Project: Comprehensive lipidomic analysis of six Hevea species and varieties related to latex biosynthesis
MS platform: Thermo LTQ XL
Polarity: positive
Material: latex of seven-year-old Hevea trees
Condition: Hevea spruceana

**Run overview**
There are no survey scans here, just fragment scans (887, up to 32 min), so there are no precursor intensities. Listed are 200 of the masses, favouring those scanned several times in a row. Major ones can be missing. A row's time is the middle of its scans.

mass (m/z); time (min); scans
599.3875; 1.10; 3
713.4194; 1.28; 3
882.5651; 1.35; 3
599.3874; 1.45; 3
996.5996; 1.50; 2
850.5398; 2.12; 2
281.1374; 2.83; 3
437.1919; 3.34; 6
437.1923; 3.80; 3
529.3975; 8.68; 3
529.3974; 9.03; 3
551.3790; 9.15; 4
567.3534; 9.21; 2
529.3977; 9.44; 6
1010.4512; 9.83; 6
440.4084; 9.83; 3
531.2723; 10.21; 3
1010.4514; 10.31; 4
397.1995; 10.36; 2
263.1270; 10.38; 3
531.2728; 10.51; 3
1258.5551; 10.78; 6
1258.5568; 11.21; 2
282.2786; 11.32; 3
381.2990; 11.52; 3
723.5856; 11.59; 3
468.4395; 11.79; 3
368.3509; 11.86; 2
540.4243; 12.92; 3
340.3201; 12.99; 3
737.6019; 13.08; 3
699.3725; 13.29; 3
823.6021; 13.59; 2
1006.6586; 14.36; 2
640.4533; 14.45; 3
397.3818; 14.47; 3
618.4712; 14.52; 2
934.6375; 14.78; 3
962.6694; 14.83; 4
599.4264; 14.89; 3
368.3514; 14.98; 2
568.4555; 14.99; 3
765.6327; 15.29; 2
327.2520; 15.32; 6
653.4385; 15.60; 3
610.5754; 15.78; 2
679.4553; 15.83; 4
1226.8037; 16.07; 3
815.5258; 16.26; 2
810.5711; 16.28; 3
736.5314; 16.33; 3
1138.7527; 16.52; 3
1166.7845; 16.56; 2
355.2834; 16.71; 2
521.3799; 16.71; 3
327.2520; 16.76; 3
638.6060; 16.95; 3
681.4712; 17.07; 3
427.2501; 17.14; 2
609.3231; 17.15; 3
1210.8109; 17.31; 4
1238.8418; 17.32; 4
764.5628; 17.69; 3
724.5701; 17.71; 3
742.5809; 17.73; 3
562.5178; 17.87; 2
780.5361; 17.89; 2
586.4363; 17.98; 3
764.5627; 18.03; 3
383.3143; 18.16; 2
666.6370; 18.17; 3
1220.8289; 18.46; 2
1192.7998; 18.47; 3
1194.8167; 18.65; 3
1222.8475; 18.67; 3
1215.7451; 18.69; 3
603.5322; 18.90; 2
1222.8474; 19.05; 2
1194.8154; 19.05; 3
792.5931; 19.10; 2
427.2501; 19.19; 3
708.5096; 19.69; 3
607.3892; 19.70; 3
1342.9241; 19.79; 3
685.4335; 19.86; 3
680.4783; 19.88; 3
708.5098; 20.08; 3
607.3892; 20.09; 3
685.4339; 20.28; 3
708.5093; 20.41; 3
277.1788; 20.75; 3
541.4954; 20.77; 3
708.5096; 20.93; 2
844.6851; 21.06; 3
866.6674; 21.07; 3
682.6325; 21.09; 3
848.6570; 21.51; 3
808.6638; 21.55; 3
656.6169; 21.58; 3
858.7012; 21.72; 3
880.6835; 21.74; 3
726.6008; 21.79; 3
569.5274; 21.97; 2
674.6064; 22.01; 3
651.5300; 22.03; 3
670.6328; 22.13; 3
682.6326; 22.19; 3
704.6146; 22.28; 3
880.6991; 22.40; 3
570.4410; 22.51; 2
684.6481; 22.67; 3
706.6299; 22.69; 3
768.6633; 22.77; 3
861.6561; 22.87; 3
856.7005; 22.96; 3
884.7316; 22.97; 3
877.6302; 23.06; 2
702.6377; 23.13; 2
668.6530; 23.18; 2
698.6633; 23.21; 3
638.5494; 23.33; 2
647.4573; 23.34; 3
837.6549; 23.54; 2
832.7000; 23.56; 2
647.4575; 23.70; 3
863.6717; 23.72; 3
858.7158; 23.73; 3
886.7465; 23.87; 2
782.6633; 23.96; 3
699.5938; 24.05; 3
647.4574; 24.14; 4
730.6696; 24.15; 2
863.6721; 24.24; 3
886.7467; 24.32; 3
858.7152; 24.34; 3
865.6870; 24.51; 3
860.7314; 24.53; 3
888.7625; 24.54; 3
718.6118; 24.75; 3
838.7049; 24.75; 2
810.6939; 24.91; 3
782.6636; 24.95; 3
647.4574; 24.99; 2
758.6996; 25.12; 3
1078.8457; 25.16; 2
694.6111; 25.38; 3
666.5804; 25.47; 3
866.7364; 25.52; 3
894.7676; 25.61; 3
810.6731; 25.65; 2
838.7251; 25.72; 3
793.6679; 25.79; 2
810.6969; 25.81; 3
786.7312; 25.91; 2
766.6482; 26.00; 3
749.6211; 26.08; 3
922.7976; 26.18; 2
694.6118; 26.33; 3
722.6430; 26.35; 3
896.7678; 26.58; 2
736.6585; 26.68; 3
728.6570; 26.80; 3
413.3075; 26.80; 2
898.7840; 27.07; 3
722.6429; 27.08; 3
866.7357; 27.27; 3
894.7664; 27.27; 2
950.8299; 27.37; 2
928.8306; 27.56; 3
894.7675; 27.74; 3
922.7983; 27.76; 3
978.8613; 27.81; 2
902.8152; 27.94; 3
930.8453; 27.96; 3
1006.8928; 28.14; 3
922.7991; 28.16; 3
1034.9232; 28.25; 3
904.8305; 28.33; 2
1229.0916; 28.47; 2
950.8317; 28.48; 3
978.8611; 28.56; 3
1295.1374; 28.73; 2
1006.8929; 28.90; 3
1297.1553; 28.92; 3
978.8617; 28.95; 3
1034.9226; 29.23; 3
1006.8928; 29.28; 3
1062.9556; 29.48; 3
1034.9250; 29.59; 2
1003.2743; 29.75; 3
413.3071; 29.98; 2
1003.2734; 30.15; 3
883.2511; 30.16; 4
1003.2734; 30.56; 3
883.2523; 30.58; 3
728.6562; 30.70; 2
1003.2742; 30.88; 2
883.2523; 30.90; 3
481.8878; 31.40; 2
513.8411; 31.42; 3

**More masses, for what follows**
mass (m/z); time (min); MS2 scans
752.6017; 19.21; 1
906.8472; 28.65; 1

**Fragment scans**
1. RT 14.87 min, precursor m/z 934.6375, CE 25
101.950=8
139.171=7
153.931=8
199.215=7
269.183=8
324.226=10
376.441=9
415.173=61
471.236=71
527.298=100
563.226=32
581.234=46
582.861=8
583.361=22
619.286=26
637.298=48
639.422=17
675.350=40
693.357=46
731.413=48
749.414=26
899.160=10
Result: [M+NH4]+ of C56H84O10; best candidate, uncertain: CC(C)(C)c1cc(CCC(=O)OCC(CO)(COC(=O)CCc2cc(C(C)(C)C)c(O)c(C(C)(C)C)c2)COC(=O)CCc2cc(C(C)(C)C)c(O)c(C(C)(C)C)c2)cc(C(C)(C)C)c1O. (p = 0.66).
Possible structures for C56H84O10 [M+NH4]+ (probability):
  CC(C)(C)c1cc(CCC(=O)OCC(CO)(COC(=O)CCc2cc(C(C)(C)C)c(O)c(C(C)(C)C)c2)COC(=O)CCc2cc(C(C)(C)C)c(O)c(C(C)(C)C)c2)cc(C(C)(C)C)c1O, p=0.66
  something else, p=0.34
Fragment ions:
  639.422 C39H59O7+
  637.298 C36H45O10+
  583.361 C35H51O7+
  581.234 C32H37O10+
  527.298 C31H43O7+
  471.236 C27H35O7+
  415.173 C23H27O7+

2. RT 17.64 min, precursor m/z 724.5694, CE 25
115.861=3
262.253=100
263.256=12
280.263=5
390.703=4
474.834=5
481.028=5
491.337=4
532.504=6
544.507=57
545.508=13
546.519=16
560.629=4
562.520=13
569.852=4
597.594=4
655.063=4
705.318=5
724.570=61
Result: Probably HexCer 36:3;O2, C42H77NO8, as [M+H]+. This scan alone may not settle the call. (p = 0.77).
Fragment ions:
  724.570 C42H78NO8+ (precursor)
  544.507 C36H66NO2+
  280.263 C18H34NO+
  262.253 C18H32N+

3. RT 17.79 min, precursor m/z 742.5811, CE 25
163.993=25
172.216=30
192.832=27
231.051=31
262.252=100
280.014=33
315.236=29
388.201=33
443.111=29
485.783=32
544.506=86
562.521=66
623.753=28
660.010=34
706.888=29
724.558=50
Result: Lipid HexCer 36:2;O3 (C42H79NO9, [M+H]+); chains and positions are not fixed.

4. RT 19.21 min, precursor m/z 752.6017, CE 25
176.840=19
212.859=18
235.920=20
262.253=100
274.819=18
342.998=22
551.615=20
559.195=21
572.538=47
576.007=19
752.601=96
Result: Probably HexCer 38:3;O2, C44H81NO8, as [M+H]+.

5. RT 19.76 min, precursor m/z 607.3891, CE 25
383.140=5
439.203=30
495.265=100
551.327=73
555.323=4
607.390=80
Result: Ion C38H56O4P+, likely [M+H]+ of C38H55O4P; structure open. (p = 0.87). Likely class: Organic phosphoric acids and derivatives.
Possible structures for C38H55O4P [M+H]+ (probability):
  CC(C)(C)c1ccc(OP(=O)(Oc2ccc(C(C)(C)C)cc2C(C)(C)C)Oc2ccc(C(C)(C)C)cc2C(C)(C)C)cc1 (in silico), p=0.16
  (2-tert-butylphenyl) bis(2,4-ditert-butylphenyl) phosphate, CC(C)(C)c1ccc(OP(=O)(Oc2ccccc2C(C)(C)C)Oc2ccc(C(C)(C)C)cc2C(C)(C)C)c(C(C)(C)C)c1, p=0.04
  something else, p=0.80
Fragment ions:
  607.390 C38H56O4P+ (precursor)
  551.327 C34H48O4P+ loss of C4H8
  495.265 C30H40O4P+

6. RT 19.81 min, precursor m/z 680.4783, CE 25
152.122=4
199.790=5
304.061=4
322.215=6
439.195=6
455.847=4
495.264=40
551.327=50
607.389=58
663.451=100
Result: [M+NH4]+ of C42H63O4P, probably Tris(2,4-di-tert-butylphenyl)phosphate, CC(C)(C)c1ccc(OP(=O)(Oc2ccc(C(C)(C)C)cc2C(C)(C)C)Oc2ccc(C(C)(C)C)cc2C(C)(C)C)c(C(C)(C)C)c1. (p = 0.73).
Possible structures for C42H63O4P [M+NH4]+ (probability):
  Tris(2,4-di-tert-butylphenyl)phosphate, CC(C)(C)c1ccc(OP(=O)(Oc2ccc(C(C)(C)C)cc2C(C)(C)C)Oc2ccc(C(C)(C)C)cc2C(C)(C)C)c(C(C)(C)C)c1, p=0.73
  tris(3,5-ditert-butylphenyl) phosphate, CC(C)(C)c1cc(OP(=O)(Oc2cc(C(C)(C)C)cc(C(C)(C)C)c2)Oc2cc(C(C)(C)C)cc(C(C)(C)C)c2)cc(C(C)(C)C)c1, p=0.04
  something else, p=0.23
Fragment ions:
  663.451 C42H64O4P+ loss of NH3
  607.389 C38H56O4P+ loss of C4H11N
  551.327 C34H48O4P+
  495.264 C30H40O4P+
  322.215 C22H28NO+

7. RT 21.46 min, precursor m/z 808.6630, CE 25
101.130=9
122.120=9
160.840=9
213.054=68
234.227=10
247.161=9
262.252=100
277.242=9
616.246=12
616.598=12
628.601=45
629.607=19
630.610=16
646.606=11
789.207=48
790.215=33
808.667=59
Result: A weak lead: HexCer 42:3;O2, C48H89NO8, [M+H]+. (p = 0.65).
Fragment ions:
  808.667 C48H90NO8+ (precursor)
  628.601 C42H78NO2+
  616.598 C41H78NO2+
  262.252 C18H32N+
  213.054 C13H9O3+

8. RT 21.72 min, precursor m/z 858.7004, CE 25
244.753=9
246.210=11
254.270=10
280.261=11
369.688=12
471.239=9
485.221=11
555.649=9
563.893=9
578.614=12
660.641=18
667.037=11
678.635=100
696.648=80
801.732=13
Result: Ion C49H96NO10+, likely [M+H]+ of C49H95NO10; structure open. (p = 1.00).
Fragment ions:
  696.648 C43H86NO5+
  678.635 C43H84NO4+
  660.641 C47H82N+
  280.261 C18H34NO+

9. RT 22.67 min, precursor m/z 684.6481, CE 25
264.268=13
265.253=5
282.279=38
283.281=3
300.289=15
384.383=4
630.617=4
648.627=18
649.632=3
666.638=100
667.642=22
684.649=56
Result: A weak lead: Cer 42:0;O4, C42H85NO5, [M+H]+. (p = 0.56).
Fragment ions:
  684.649 C42H86NO5+ (precursor)
  666.638 C42H84NO4+ loss of H2O
  648.627 C42H82NO3+ loss of 2 H2O
  264.268 C18H34N+

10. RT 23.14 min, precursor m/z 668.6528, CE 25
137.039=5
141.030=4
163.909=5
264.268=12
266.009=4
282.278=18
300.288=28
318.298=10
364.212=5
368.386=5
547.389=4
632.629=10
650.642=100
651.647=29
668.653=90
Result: Probably Cer 42:0;O3, C42H85NO4, as [M+H]+. (p = 0.75).
Fragment ions:
  668.653 C42H86NO4+ (precursor)
  650.642 C42H84NO3+ loss of H2O
  318.298 C18H40NO3+
  300.288 C18H38NO2+
  282.278 C18H36NO+

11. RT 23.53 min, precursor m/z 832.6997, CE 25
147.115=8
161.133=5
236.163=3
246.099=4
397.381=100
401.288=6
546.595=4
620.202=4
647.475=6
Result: [M+NH4]+ of C51H90O7: Sitoindoside I, CCCCCCCCCCCCCCCC(=O)OCC1OC(OC2CCC3(C)C(=CCC4C3CCC3(C)C(C(C)CCC(CC)C(C)C)CCC43)C2)C(O)C(O)C1O, or an isomer much like it. (p = 0.93).
Possible structures for C51H90O7 [M+NH4]+ (probability):
  Sitoindoside I, CCCCCCCCCCCCCCCC(=O)OCC1OC(OC2CCC3(C)C(=CCC4C3CCC3(C)C(C(C)CCC(CC)C(C)C)CCC43)C2)C(O)C(O)C1O, p=0.15
  CCC(CCC(C)C1CCC2C3CC=C4CC(OC5OC(COC(=O)CCCCCCCCCCCCC(C)C)C(O)C(O)C5O)CCC4(C)C3CCC12C)C(C)C, p=0.07
  CCCCCCCCCCCCCCCC(=O)OC1C(CO)OC(OC2CCC3(C)C(=CCC4C3CCC3(C)C(C(C)CCC(CC)C(C)C)CCC43)C2)C(O)C1O, p=0.04
  CCCCCCCCCCCCCCCC(=O)OC1C(O)C(CO)OC(OC2CCC3(C)C(=CCC4C3CCC3(C)C(C(C)CCC(CC)C(C)C)CCC43)C2)C1O, p=0.03
  something else, p=0.71
Fragment ions:
  546.595 C38H76N+
  401.288 C22H41O6+
  397.381 C29H49+

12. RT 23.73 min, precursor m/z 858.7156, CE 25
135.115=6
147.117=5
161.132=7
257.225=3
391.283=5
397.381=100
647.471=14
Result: [M+NH4]+ of C53H92O7: Sitoindoside II, CCCCCCCCC=CCCCCCCCC(=O)OCC1OC(OC2CCC3(C)C(=CCC4C3CCC3(C)C(C(C)CCC(CC)C(C)C)CCC43)C2)C(O)C(O)C1O, or an isomer much like it. (p = 0.96).
Possible structures for C53H92O7 [M+NH4]+ (probability):
  Sitoindoside II, CCCCCCCCC=CCCCCCCCC(=O)OCC1OC(OC2CCC3(C)C(=CCC4C3CCC3(C)C(C(C)CCC(CC)C(C)C)CCC43)C2)C(O)C(O)C1O, p=0.46
  something else, p=0.54
Fragment ions:
  647.471 C38H65NO7+•
  397.381 C29H49+
  391.283 C24H39O4+
  161.132 C12H17+
  147.117 C11H15+
  135.115 C10H15+

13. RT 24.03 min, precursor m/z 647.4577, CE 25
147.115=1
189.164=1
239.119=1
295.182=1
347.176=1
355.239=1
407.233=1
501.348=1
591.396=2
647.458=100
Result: Ion C42H64O3P+, likely [M+H]+ of C42H63O3P; structure open. (p = 0.79).
Fragment ions:
  647.458 C42H64O3P+ (precursor)
  501.348 C31H50O3P+
  355.239 C20H36O3P+
  347.176 C20H28O3P+
  189.164 C14H21+
  147.115 C11H15+

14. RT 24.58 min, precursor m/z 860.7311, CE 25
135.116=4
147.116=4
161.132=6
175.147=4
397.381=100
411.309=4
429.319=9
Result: [M+NH4]+ of C53H94O7; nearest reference CCCCCCCCCCCCCCCCCC(=O)OCC1OC(OC2CCC3(C)C(=CCC4C3CCC3(C)C(C(C)CCC(CC)C(C)C)CCC43)C2)C(O)C(O)C1O, or a close isomer. Branching and double-bond position are not determined by this spectrum.
Fragment ions:
  429.319 C24H45O6+
  411.309 C24H43O5+
  397.381 C29H49+
  175.147 C13H19+
  161.132 C12H17+
  147.116 C11H15+
  135.116 C10H15+

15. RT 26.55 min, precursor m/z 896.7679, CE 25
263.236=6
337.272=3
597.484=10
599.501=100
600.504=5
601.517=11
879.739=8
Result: Lipid: TG 54:6 (C57H98O6, [M+NH4]+). Sum composition; the individual chains are not resolved.
Fragment ions:
  879.739 C57H99O6+ loss of NH3
  601.517 C39H69O4+
  599.501 C39H67O4+
  597.484 C39H65O4+
  263.236 C18H31O+

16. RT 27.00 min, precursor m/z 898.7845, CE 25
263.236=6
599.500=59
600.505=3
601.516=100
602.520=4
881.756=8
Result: triacylglycerol; TG 54:5; C57H100O6; [M+NH4]+.
Fragment ions:
  881.756 C57H101O6+ loss of NH3
  601.516 C39H69O4+
  599.500 C39H67O4+
  263.236 C18H31O+

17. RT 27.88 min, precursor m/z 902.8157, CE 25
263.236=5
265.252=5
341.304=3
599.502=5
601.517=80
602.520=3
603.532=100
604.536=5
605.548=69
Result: [M+NH4]+ of TG 54:3, C57H104O6 (rule-based lipid annotation). Only the total of carbons and double bonds is known.
Fragment ions:
  605.548 C39H73O4+
  603.532 C39H71O4+
  601.517 C39H69O4+
  265.252 C18H33O+
  263.236 C18H31O+

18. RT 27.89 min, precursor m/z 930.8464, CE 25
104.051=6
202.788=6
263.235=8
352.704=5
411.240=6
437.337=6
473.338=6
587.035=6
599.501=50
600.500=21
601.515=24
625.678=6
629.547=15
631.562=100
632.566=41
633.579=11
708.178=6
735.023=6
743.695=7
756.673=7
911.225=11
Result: [M+NH4]+ of TG 56:3, C59H108O6 (rule-based lipid annotation).
Fragment ions:
  633.579 C41H77O4+
  631.562 C41H75O4+
  629.547 C41H73O4+
  601.515 C39H69O4+
  263.235 C18H31O+

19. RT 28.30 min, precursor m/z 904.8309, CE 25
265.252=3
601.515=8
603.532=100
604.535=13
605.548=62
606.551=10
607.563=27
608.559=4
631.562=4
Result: Level 3: TG 54:2 | C57H106O6 | [M+NH4]+.
Fragment ions:
  631.562 C41H75O4+
  607.563 C39H75O4+
  605.548 C39H73O4+
  603.532 C39H71O4+

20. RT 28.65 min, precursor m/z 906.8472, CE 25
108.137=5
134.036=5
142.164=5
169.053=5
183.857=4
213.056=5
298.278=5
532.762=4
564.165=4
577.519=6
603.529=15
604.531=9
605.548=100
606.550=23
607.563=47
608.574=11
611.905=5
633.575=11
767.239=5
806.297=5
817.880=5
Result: Level 3: TG 54:1 | C57H108O6 | [M+NH4]+.
Fragment ions:
  607.563 C39H75O4+
  605.548 C39H73O4+

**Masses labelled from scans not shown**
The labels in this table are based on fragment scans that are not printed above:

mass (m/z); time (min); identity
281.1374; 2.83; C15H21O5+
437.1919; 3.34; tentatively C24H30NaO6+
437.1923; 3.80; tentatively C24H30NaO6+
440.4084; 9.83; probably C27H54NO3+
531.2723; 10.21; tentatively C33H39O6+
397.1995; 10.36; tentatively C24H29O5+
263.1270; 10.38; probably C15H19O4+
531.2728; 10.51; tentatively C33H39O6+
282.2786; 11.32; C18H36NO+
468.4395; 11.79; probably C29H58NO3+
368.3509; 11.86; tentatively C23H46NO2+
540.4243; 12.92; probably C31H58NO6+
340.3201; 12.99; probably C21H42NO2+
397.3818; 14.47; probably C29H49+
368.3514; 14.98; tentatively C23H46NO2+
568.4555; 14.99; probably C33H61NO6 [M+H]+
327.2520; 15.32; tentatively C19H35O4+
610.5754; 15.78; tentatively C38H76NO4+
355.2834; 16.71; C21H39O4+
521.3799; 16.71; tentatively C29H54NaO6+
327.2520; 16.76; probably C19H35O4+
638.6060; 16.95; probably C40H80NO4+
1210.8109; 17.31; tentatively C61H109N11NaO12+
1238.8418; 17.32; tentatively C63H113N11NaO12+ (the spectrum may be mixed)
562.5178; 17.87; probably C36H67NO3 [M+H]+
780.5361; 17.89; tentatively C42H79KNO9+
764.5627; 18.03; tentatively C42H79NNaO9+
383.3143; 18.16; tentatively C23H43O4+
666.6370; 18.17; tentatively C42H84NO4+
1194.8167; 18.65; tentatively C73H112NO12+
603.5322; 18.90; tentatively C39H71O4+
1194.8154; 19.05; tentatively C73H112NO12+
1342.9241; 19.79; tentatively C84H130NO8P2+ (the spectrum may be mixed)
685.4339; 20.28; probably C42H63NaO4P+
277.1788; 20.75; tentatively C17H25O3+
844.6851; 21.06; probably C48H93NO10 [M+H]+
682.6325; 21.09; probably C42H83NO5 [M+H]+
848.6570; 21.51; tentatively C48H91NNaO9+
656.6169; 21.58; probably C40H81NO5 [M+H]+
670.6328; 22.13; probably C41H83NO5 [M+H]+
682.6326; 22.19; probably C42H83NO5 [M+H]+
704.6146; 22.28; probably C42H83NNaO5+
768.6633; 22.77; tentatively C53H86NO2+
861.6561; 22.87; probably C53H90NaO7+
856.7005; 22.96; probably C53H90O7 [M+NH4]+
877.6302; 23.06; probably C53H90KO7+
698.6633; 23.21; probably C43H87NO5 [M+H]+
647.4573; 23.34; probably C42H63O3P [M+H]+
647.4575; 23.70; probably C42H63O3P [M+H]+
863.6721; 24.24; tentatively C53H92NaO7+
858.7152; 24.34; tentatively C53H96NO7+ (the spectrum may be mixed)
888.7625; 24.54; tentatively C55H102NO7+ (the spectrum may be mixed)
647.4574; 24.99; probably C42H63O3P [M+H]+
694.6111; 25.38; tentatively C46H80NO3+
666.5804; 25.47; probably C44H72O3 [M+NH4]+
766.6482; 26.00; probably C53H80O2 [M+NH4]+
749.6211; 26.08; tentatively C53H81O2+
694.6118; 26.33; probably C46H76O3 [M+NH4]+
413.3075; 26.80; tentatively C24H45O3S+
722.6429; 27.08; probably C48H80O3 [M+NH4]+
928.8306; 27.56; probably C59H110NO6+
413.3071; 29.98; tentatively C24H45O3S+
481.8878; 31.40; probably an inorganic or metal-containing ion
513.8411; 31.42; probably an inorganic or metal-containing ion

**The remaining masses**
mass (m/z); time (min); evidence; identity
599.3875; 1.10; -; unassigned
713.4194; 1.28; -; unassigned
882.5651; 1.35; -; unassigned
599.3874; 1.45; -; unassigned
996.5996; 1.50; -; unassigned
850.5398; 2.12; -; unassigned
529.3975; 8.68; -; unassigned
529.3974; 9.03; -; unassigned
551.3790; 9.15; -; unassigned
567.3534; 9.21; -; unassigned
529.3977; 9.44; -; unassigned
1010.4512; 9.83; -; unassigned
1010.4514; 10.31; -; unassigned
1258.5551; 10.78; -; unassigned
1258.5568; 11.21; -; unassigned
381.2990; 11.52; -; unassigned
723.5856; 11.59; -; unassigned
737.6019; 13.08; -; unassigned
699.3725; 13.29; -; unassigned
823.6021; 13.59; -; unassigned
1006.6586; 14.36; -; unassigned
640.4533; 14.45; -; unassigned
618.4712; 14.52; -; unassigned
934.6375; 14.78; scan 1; tentatively CC(C)(C)c1cc(CCC(=O)OCC(CO)(COC(=O)CCc2cc(C(C)(C)C)c(O)c(C(C)(C)C)c2)COC(=O)CCc2cc(C(C)(C)C)c(O)c(C(C)(C)C)c2)cc(C(C)(C)C)c1O, C56H84O10 [M+NH4]+, usually a lab contaminant
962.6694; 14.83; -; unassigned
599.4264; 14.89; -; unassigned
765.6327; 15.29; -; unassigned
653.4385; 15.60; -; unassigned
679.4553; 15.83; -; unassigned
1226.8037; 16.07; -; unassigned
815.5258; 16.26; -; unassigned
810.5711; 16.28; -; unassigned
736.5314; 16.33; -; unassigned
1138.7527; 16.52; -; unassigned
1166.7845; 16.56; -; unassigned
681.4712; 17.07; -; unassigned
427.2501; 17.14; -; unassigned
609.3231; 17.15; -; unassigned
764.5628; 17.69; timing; probably [M+Na]+ of the molecule that gives 742.5809 (likely HexCer 36:2;O3)
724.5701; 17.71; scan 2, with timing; likely HexCer 36:3;O2, C42H77NO8 [M+H]+, though it may just be [M+H-H2O]+ of the molecule that gives 742.5809 (likely HexCer 36:2;O3)
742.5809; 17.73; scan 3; likely HexCer 36:2;O3, C42H79NO9 [M+H]+
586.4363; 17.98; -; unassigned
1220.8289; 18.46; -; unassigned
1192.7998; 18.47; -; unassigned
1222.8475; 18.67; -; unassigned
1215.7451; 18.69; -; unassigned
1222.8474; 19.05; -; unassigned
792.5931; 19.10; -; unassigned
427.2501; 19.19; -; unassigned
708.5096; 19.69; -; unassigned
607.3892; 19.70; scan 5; probably C38H55O4P [M+H]+
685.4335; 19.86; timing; probably [M+Na]+ of the molecule that gives 680.4783 (likely Tris(2,4-di-tert-butylphenyl)phosphate), usually a lab contaminant
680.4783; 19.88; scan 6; likely Tris(2,4-di-tert-butylphenyl)phosphate, C42H63O4P [M+NH4]+, usually a lab contaminant
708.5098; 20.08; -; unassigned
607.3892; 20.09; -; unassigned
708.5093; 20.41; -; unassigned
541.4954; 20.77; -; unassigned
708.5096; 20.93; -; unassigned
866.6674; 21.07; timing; probably [M+Na]+ of the molecule that gives 844.6851 (C48H93NO10)
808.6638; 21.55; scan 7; tentatively HexCer 42:3;O2, C48H89NO8 [M+H]+
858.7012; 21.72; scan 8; probably C49H95NO10 [M+H]+
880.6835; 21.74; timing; probably [M+Na]+ of the molecule that gives 858.7012 (C49H95NO10)
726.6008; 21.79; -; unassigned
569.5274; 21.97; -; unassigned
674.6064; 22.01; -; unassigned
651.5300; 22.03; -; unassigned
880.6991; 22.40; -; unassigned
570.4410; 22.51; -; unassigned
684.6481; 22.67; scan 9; tentatively Cer 42:0;O4, C42H85NO5 [M+H]+
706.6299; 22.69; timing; probably [M+Na]+ of the molecule that gives 684.6481 (tentatively Cer 42:0;O4)
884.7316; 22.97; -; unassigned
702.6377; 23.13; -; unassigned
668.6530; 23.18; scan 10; likely Cer 42:0;O3, C42H85NO4 [M+H]+
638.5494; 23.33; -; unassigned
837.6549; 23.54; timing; probably [M+Na]+ of the molecule that gives 832.7000 (Sitoindoside I or an isomer)
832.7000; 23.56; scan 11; Sitoindoside I or an isomer, C51H90O7 [M+NH4]+
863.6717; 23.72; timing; probably [M+Na]+ of the molecule that gives 858.7158 (Sitoindoside II or an isomer)
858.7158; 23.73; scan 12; Sitoindoside II or an isomer, C53H92O7 [M+NH4]+
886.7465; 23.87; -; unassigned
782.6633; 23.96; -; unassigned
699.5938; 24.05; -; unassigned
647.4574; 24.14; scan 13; probably C42H63O3P [M+H]+
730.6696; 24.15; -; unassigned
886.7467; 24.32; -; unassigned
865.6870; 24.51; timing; probably [M+Na]+ of the molecule that gives 860.7314 (C53H94O7)
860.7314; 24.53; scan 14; tentatively CCCCCCCCCCCCCCCCCC(=O)OCC1OC(OC2CCC3(C)C(=CCC4C3CCC3(C)C(C(C)CCC(CC)C(C)C)CCC43)C2)C(O)C(O)C1O or an isomer, C53H94O7 [M+NH4]+
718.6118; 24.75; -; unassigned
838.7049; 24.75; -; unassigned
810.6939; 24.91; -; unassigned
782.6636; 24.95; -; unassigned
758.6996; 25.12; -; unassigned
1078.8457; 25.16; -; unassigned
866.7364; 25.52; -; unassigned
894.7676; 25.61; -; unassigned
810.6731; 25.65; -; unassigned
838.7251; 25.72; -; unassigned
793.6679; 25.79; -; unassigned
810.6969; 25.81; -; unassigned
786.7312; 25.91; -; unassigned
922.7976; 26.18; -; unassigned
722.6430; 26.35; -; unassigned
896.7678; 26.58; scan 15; TG 54:6, C57H98O6 [M+NH4]+
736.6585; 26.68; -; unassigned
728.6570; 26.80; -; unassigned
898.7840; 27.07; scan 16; TG 54:5, C57H100O6 [M+NH4]+
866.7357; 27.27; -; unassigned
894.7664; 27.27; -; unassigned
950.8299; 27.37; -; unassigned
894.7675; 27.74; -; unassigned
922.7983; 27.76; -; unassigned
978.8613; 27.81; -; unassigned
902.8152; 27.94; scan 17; TG 54:3, C57H104O6 [M+NH4]+
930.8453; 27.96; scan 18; TG 56:3, C59H108O6 [M+NH4]+
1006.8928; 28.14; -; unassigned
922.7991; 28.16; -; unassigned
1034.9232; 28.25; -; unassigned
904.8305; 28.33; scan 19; TG 54:2, C57H106O6 [M+NH4]+
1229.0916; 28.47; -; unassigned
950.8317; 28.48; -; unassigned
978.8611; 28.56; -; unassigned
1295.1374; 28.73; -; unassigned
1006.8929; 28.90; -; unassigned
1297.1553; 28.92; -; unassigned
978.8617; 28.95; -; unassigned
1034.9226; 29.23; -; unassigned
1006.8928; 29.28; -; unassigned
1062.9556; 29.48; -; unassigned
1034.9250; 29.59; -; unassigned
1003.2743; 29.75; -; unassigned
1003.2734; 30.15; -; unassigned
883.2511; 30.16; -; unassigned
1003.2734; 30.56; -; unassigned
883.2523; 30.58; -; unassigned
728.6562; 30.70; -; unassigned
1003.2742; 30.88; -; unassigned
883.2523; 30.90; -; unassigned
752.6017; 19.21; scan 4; likely HexCer 38:3;O2, C44H81NO8 [M+H]+
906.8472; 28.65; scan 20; TG 54:1, C57H108O6 [M+NH4]+

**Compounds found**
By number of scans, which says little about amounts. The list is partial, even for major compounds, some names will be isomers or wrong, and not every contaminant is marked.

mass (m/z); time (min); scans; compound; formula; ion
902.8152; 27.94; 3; TG 54:3; C57H104O6; [M+NH4]+
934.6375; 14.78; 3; tentatively CC(C)(C)c1cc(CCC(=O)OCC(CO)(COC(=O)CCc2cc(C(C)(C)C)c(O)c(C(C)(C)C)c2)COC(=O)CCc2cc(C(C)(C)C)c(O)c(C(C)(C)C)c2)cc(C(C)(C)C)c1O, usually a lab contaminant; C56H84O10; [M+NH4]+
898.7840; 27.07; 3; TG 54:5; C57H100O6; [M+NH4]+
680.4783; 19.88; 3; likely Tris(2,4-di-tert-butylphenyl)phosphate, usually a lab contaminant; C42H63O4P; [M+NH4]+
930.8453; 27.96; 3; TG 56:3; C59H108O6; [M+NH4]+
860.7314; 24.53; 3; tentatively CCCCCCCCCCCCCCCCCC(=O)OCC1OC(OC2CCC3(C)C(=CCC4C3CCC3(C)C(C(C)CCC(CC)C(C)C)CCC43)C2)C(O)C(O)C1O or an isomer; C53H94O7; [M+NH4]+
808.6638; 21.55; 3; tentatively HexCer 42:3;O2; C48H89NO8; [M+H]+
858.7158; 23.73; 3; Sitoindoside II or an isomer; C53H92O7; [M+NH4]+
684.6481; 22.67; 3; tentatively Cer 42:0;O4; C42H85NO5; [M+H]+
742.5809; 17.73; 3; likely HexCer 36:2;O3; C42H79NO9; [M+H]+
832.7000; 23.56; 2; Sitoindoside I or an isomer; C51H90O7; [M+NH4]+
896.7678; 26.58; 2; TG 54:6; C57H98O6; [M+NH4]+
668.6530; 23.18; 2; likely Cer 42:0;O3; C42H85NO4; [M+H]+
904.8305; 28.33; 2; TG 54:2; C57H106O6; [M+NH4]+
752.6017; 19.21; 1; likely HexCer 38:3;O2; C44H81NO8; [M+H]+
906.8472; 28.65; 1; TG 54:1; C57H108O6; [M+NH4]+